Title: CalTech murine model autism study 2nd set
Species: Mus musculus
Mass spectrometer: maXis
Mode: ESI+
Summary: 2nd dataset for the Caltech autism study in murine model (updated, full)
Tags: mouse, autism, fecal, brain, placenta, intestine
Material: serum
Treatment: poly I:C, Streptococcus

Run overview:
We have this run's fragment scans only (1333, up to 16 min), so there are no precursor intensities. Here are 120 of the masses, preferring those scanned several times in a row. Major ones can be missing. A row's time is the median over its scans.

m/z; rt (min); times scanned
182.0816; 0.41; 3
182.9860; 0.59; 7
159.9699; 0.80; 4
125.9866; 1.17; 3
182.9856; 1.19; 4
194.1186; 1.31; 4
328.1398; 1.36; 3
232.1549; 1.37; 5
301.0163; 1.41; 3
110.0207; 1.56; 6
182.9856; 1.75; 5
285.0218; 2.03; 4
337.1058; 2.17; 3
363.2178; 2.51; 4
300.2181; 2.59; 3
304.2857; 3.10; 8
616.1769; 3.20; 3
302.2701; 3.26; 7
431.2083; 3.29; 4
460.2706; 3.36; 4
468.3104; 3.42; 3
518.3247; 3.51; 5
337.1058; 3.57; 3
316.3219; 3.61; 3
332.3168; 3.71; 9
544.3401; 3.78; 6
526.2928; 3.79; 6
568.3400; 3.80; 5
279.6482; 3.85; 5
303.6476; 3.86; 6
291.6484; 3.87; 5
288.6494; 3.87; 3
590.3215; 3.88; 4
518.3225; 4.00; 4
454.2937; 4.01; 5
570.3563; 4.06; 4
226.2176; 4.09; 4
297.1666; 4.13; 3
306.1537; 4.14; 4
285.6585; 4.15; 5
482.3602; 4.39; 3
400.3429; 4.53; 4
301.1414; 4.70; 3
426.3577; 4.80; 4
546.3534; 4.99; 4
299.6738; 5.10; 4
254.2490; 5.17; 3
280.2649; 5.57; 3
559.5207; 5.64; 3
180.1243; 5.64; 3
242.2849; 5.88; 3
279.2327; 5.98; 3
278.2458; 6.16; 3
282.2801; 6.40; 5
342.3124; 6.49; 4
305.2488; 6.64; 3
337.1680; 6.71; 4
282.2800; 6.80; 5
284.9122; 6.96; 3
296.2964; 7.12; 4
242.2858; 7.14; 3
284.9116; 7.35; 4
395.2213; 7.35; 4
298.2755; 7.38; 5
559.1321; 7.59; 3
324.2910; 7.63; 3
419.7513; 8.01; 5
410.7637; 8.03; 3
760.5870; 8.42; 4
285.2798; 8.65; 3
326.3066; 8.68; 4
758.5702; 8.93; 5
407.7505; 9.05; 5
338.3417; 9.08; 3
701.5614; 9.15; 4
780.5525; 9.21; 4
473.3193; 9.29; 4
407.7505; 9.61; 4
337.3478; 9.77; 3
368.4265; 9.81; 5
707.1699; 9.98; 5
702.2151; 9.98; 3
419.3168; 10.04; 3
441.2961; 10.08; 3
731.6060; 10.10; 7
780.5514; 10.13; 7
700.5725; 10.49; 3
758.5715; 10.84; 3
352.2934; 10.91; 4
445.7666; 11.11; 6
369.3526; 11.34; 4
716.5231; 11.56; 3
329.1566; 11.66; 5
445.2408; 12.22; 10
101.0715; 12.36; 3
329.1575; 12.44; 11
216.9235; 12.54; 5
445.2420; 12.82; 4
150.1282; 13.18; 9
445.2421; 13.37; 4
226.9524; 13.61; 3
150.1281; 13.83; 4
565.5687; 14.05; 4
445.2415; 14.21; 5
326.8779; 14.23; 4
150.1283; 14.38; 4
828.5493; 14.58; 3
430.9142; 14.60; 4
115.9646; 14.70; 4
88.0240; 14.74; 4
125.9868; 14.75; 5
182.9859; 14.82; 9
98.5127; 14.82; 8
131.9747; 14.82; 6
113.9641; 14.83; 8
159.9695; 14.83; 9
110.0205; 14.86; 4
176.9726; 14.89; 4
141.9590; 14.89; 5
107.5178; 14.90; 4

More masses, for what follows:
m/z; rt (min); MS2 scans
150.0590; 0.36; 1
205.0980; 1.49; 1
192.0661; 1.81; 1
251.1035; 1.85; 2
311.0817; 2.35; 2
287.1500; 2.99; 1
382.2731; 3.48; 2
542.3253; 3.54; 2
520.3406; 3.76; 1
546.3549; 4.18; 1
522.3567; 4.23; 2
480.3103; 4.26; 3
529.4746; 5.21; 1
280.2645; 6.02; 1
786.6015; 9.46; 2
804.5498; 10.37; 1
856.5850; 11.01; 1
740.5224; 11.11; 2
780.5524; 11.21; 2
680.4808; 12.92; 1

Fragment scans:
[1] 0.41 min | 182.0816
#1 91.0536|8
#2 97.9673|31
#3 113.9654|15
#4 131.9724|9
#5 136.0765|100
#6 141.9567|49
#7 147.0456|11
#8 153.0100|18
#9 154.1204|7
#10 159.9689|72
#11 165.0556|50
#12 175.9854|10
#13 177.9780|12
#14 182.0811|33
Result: Best structure, with high confidence: Tyrosine, NC(Cc1ccc(O)cc1)C(=O)O (C9H11NO3, [M+H]+). Some main peaks are unassigned, so the spectrum may be mixed.

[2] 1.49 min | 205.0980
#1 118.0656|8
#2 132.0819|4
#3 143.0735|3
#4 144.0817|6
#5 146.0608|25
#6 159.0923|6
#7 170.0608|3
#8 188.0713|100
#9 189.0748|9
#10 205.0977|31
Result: [M+H]+, C11H12N2O2, NC(Cc1c[nH]c2ccccc12)C(=O)O, Tryptophan [level 2] The spectrum does not separate it from O=C(O)CNCc1c[nH]c2ccccc12.
Annotated peaks: 118.0656: C8H8N+; 132.0819: C9H10N+; 144.0817: C10H10N+; 146.0608: C9H8NO+; 159.0923: C10H11N2+; 170.0608: C11H8NO+; 188.0713: C11H10NO2+; 205.0977: C11H13N2O2+ (precursor)

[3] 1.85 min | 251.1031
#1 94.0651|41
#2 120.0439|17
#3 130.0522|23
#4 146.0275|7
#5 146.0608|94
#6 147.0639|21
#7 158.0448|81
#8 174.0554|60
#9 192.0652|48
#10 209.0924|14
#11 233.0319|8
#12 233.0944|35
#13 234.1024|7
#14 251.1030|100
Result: Level 3: C12H14N2O4 | [M+H]+ | CC(=O)NC(CC(=O)c1ccccc1N)C(=O)O or isomer.
Annotated peaks: 94.0651: C6H8N+; 120.0439: C7H6NO+; 130.0522: C8H6N2+•; 146.0608: C9H8NO+; 158.0448: C6H8NO4+; 174.0554: C10H8NO2+; 192.0652: C10H10NO3+; 209.0924: C10H13N2O3+; 251.1030: C12H15N2O4+ (precursor)

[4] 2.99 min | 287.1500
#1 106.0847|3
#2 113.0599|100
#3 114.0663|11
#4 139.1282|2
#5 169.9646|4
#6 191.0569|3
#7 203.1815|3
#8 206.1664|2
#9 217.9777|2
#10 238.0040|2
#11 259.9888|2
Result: [M+H]+ of C14H22O6; best candidate, uncertain: C=C(C)C(=O)OCCOCCOCCOC(=O)C(=C)C.
Possible structures for C14H22O6 [M+H]+ (probability): C=C(C)C(=O)OCCOCCOCCOC(=O)C(=C)C 56%; other 44%
Annotated peaks: 113.0599: C6H9O2+

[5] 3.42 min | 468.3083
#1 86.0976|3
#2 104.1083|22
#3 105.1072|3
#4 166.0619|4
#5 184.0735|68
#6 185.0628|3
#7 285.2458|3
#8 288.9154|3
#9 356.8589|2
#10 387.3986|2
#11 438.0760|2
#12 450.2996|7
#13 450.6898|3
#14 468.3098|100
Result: lysophosphatidylcholine; LPC 14:0; C22H46NO7P; [M+H]+.
Annotated peaks: 86.0976: C5H12N+; 104.1083: C5H14NO+; 166.0619: C5H13NO3P+; 184.0735: C5H15NO4P+; 450.2996: C22H45NO6P+; 468.3098: C22H47NO7P+ (precursor)

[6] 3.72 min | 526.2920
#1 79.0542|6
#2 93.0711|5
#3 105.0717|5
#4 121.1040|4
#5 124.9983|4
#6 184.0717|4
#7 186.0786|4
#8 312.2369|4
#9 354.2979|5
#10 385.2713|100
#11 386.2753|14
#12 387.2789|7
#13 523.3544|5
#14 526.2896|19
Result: Fragments are those of a lysophosphatidylethanolamine. Mass fits LPE 22:6, C27H44NO7P, as [M+H]+.
Annotated peaks: 79.0542: C6H7+; 93.0711: C7H9+; 526.2896: C27H45NO7P+ (precursor)

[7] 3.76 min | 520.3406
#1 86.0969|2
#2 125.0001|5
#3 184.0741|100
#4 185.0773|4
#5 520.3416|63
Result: Probably LPC 18:2, C26H50NO7P, as [M+H]+.
Annotated peaks: 125.0001: C2H6O4P+; 184.0741: C5H15NO4P+; 520.3416: C26H51NO7P+ (precursor)

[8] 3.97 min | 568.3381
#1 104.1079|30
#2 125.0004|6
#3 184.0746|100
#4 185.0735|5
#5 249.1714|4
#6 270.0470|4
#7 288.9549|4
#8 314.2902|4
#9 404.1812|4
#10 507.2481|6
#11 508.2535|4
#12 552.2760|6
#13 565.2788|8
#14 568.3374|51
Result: Level 3: LPC 22:6 | C30H50NO7P | [M+H]+.
Annotated peaks: 104.1079: C5H14NO+; 125.0004: C2H6O4P+; 568.3374: C30H51NO7P+ (precursor)

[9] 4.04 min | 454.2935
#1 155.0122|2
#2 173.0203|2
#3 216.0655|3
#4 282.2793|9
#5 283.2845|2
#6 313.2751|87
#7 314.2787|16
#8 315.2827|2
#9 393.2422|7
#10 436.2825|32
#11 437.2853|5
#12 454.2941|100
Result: Level 3: LPE 16:0 | C21H44NO7P | [M+H]+.
Annotated peaks: 282.2793: C18H36NO+; 313.2751: C19H37O3+; 393.2422: C19H38O6P+; 436.2825: C21H43NO6P+; 454.2941: C21H45NO7P+ (precursor)

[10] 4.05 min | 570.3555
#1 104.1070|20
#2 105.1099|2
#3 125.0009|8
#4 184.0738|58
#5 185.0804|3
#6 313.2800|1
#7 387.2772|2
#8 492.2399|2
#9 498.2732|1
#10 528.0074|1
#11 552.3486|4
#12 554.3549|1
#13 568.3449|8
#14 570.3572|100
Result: Fragments are those of a lysophosphatidylcholine. Mass fits LPC 22:5, C30H52NO7P, as [M+H]+.
Annotated peaks: 104.1070: C5H14NO+; 125.0009: C2H6O4P+; 184.0738: C5H15NO4P+; 185.0804: C9H13O4+; 552.3486: C30H51NO6P+; 570.3572: C30H53NO7P+ (precursor)

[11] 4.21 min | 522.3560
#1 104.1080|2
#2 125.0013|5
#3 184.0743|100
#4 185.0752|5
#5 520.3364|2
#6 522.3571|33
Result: Fragments are those of a lysophosphatidylcholine. Mass fits LPC 18:1, C26H52NO7P, as [M+H]+.
Annotated peaks: 184.0743: C5H15NO4P+; 522.3571: C26H53NO7P+ (precursor)

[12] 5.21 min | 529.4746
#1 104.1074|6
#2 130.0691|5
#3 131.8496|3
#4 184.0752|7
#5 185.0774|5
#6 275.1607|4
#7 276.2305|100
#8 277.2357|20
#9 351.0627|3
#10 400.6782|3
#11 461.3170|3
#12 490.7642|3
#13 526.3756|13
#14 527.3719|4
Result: Probably FA 16:1 amide, C16H31NO, as [2M+Na]+. This ion alone may not settle the call.
Annotated peaks: 104.1074: C5H14NO+

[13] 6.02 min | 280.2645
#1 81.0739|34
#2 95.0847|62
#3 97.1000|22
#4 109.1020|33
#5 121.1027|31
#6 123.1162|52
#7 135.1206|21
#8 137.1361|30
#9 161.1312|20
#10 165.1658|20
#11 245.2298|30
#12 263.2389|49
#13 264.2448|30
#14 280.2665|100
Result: A weak lead: FA 18:2 amide, C18H33NO, [M+H]+.

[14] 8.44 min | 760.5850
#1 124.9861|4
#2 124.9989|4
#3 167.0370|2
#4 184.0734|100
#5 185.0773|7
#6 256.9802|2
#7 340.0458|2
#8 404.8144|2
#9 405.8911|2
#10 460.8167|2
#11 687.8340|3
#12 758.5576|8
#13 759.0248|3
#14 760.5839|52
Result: Level 3: PC 34:1 | C42H82NO8P | [M+H]+.
Annotated peaks: 184.0734: C5H15NO4P+; 760.5839: C42H83NO8P+ (precursor)

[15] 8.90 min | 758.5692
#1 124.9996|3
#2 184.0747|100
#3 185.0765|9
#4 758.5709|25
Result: Level 3: PC 34:2 | C42H80NO8P | [M+H]+. Sum composition; the individual chains are not resolved.

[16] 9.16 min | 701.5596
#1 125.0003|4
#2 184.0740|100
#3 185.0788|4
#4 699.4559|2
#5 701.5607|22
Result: Lipid: SM 34:2;O2 (C39H77N2O6P, [M+H]+).
Annotated peaks: 184.0740: C5H15NO4P+; 701.5607: C39H78N2O6P+ (precursor)

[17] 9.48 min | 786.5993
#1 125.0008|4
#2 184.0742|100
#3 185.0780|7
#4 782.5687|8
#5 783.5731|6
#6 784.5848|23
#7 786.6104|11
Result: PC 36:2, C44H84NO8P, [M+H]+; phosphatidylcholine by its class-specific fragments.
Annotated peaks: 184.0742: C5H15NO4P+; 786.6104: C44H85NO8P+ (precursor)

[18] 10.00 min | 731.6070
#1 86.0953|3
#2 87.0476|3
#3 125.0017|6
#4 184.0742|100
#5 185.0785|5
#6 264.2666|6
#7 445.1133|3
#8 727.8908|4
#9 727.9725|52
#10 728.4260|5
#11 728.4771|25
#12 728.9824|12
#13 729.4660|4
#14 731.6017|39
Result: [M+H]+ of SM 36:1;O2, C41H83N2O6P (rule-based lipid annotation).
Annotated peaks: 184.0742: C5H15NO4P+; 731.6017: C41H84N2O6P+ (precursor)

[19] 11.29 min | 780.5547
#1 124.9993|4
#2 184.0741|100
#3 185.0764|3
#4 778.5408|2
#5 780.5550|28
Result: [M+H]+ of PC 36:5, C44H78NO8P (rule-based lipid annotation). Only the total of carbons and double bonds is known.
Annotated peaks: 184.0741: C5H15NO4P+; 780.5550: C44H79NO8P+ (precursor)

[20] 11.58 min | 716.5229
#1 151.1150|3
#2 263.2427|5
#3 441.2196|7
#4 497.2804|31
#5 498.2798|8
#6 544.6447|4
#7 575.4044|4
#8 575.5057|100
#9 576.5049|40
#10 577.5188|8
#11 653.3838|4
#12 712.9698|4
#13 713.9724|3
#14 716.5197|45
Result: Level 3: PE 34:2 | C39H74NO8P | [M+H]+.
Annotated peaks: 575.5057: C37H67O4+; 577.5188: C37H69O4+; 716.5197: C39H75NO8P+ (precursor)

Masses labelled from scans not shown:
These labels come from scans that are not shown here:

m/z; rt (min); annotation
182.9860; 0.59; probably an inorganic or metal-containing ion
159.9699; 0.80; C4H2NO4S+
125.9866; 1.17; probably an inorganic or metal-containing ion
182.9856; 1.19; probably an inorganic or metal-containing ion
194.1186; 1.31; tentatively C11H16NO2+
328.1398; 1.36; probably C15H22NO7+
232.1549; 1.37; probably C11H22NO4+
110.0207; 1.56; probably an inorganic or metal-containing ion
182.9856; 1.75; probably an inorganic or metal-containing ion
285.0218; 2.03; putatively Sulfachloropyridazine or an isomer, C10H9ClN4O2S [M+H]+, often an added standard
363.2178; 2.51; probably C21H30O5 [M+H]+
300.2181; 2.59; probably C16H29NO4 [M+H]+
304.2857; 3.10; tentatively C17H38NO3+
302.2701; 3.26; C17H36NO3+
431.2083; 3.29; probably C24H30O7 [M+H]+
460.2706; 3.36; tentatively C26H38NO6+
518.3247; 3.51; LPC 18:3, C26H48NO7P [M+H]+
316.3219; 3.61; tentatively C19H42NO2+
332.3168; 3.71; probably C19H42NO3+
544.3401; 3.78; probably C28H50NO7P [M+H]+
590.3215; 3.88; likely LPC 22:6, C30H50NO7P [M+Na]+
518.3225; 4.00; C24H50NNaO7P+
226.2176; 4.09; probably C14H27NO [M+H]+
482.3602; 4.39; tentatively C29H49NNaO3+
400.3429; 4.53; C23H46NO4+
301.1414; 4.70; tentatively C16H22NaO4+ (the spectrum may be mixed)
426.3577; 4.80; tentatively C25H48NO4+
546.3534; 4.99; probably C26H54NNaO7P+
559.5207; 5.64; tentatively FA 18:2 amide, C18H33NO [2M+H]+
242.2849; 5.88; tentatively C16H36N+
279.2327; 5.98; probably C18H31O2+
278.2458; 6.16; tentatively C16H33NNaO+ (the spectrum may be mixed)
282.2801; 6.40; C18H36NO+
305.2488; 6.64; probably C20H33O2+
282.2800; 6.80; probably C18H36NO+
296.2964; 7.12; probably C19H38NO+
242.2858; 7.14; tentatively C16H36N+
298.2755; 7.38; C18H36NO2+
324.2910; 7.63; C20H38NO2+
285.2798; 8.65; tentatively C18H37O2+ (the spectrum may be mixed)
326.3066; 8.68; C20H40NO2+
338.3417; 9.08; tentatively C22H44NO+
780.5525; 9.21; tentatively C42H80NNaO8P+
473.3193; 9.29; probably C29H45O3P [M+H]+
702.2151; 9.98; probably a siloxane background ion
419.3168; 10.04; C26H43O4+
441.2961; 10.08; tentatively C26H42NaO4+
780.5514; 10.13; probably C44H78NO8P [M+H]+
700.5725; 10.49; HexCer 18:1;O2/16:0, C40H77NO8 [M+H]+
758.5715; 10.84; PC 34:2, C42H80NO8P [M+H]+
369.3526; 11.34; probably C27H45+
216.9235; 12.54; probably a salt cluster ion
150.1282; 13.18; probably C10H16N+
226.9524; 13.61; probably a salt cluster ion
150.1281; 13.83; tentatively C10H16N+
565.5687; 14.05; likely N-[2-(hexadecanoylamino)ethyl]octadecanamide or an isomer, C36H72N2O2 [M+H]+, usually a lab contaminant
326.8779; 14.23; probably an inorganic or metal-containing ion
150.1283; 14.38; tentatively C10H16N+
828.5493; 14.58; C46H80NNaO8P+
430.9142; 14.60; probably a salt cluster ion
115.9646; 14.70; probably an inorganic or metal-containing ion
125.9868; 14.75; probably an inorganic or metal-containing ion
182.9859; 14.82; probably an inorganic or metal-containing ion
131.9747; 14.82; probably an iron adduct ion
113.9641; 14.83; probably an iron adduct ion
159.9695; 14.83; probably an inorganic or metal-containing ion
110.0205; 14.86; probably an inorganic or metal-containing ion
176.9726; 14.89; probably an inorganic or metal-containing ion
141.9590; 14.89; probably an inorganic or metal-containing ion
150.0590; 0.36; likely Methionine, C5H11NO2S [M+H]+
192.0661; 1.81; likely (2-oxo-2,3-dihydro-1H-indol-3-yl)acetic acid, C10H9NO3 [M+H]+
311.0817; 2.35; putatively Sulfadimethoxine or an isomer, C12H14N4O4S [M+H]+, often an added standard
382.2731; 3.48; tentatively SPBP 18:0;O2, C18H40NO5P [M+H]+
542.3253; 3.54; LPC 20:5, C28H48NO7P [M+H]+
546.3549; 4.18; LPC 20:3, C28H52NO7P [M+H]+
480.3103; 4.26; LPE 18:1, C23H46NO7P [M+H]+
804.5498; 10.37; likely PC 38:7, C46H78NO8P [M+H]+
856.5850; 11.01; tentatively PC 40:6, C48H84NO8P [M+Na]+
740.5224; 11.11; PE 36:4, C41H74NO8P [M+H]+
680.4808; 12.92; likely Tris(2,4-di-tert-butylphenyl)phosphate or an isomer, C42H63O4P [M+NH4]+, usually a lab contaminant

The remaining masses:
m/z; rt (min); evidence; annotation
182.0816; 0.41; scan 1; likely Tyrosine, C9H11NO3 [M+H]+ (the spectrum may be mixed)
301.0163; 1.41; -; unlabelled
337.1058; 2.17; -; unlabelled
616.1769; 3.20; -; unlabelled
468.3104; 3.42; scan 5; LPC 14:0, C22H46NO7P [M+H]+
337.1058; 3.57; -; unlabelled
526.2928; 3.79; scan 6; LPE 22:6, C27H44NO7P [M+H]+
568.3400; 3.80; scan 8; LPC 22:6, C30H50NO7P [M+H]+
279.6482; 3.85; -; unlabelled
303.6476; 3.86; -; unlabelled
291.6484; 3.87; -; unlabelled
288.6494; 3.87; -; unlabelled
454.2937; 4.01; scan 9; LPE 16:0, C21H44NO7P [M+H]+
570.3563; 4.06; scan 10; LPC 22:5, C30H52NO7P [M+H]+
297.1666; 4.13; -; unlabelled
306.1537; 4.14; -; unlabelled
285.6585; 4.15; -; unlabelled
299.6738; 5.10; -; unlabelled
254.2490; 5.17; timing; probably [M+H]+ of the molecule that gives 529.4746 (likely FA 16:1 amide), usually a lab contaminant
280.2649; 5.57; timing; probably [M+H]+ of the molecule that gives 559.5207 (tentatively FA 18:2 amide)
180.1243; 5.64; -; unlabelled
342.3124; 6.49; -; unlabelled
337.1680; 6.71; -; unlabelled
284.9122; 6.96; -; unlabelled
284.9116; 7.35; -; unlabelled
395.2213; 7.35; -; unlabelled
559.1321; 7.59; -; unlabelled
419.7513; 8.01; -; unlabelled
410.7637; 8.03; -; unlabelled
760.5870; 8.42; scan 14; PC 34:1, C42H82NO8P [M+H]+
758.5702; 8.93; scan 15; PC 34:2, C42H80NO8P [M+H]+
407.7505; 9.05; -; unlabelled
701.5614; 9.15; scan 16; SM 34:2;O2, C39H77N2O6P [M+H]+
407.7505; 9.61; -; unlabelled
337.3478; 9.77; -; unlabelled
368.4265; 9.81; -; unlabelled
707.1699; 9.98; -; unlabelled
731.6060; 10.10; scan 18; SM 36:1;O2, C41H83N2O6P [M+H]+
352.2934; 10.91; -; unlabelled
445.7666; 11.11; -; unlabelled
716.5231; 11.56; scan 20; PE 34:2, C39H74NO8P [M+H]+
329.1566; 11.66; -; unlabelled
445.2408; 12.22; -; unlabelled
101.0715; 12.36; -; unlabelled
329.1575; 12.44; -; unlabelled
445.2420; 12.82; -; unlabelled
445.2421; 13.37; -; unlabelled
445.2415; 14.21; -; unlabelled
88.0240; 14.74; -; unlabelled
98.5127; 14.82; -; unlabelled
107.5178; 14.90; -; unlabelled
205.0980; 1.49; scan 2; putatively Tryptophan or an isomer, C11H12N2O2 [M+H]+
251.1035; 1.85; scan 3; tentatively CC(=O)NC(CC(=O)c1ccccc1N)C(=O)O or an isomer, C12H14N2O4 [M+H]+
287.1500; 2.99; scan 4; tentatively C=C(C)C(=O)OCCOCCOCCOC(=O)C(=C)C, C14H22O6 [M+H]+, usually a lab contaminant
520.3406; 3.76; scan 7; likely LPC 18:2, C26H50NO7P [M+H]+
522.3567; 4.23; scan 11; LPC 18:1, C26H52NO7P [M+H]+
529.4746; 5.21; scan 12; likely FA 16:1 amide, C16H31NO [2M+Na]+, usually a lab contaminant
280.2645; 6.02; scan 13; tentatively FA 18:2 amide, C18H33NO [M+H]+
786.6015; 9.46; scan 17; PC 36:2, C44H84NO8P [M+H]+
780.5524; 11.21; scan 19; PC 36:5, C44H78NO8P [M+H]+

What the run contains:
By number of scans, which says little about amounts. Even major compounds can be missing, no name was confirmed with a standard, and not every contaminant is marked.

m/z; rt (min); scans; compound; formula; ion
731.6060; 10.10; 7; SM 36:1;O2; C41H83N2O6P; [M+H]+
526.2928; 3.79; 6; LPE 22:6; C27H44NO7P; [M+H]+
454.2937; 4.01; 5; LPE 16:0; C21H44NO7P; [M+H]+
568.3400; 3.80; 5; LPC 22:6; C30H50NO7P; [M+H]+
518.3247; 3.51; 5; LPC 18:3; C26H48NO7P; [M+H]+
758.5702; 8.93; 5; PC 34:2; C42H80NO8P; [M+H]+
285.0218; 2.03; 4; putatively Sulfachloropyridazine or an isomer, often an added standard; C10H9ClN4O2S; [M+H]+
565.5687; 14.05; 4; likely N-[2-(hexadecanoylamino)ethyl]octadecanamide or an isomer, usually a lab contaminant; C36H72N2O2; [M+H]+
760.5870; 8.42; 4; PC 34:1; C42H82NO8P; [M+H]+
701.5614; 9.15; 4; SM 34:2;O2; C39H77N2O6P; [M+H]+
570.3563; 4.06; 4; LPC 22:5; C30H52NO7P; [M+H]+
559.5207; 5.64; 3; tentatively FA 18:2 amide; C18H33NO; [2M+H]+
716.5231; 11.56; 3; PE 34:2; C39H74NO8P; [M+H]+
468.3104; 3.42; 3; LPC 14:0; C22H46NO7P; [M+H]+
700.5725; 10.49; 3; HexCer 18:1;O2/16:0; C40H77NO8; [M+H]+
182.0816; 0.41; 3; likely Tyrosine (the spectrum may be mixed); C9H11NO3; [M+H]+
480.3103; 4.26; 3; LPE 18:1; C23H46NO7P; [M+H]+
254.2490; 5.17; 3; likely FA 16:1 amide, usually a lab contaminant; C16H31NO; probably [M+H]+
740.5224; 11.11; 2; PE 36:4; C41H74NO8P; [M+H]+
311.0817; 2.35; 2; putatively Sulfadimethoxine or an isomer, often an added standard; C12H14N4O4S; [M+H]+
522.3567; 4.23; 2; LPC 18:1; C26H52NO7P; [M+H]+
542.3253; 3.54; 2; LPC 20:5; C28H48NO7P; [M+H]+
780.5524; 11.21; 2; PC 36:5; C44H78NO8P; [M+H]+
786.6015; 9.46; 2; PC 36:2; C44H84NO8P; [M+H]+
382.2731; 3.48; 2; tentatively SPBP 18:0;O2; C18H40NO5P; [M+H]+
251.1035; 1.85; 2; tentatively CC(=O)NC(CC(=O)c1ccccc1N)C(=O)O or an isomer; C12H14N2O4; [M+H]+
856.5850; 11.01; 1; tentatively PC 40:6; C48H84NO8P; [M+Na]+
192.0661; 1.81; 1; likely (2-oxo-2,3-dihydro-1H-indol-3-yl)acetic acid; C10H9NO3; [M+H]+
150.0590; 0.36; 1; likely Methionine; C5H11NO2S; [M+H]+
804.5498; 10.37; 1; likely PC 38:7; C46H78NO8P; [M+H]+
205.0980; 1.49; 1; putatively Tryptophan or an isomer; C11H12N2O2; [M+H]+
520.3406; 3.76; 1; likely LPC 18:2; C26H50NO7P; [M+H]+
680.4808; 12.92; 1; likely Tris(2,4-di-tert-butylphenyl)phosphate or an isomer, usually a lab contaminant; C42H63O4P; [M+NH4]+
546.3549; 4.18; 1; LPC 20:3; C28H52NO7P; [M+H]+
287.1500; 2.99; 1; tentatively C=C(C)C(=O)OCCOCCOCCOC(=O)C(=C)C, usually a lab contaminant; C14H22O6; [M+H]+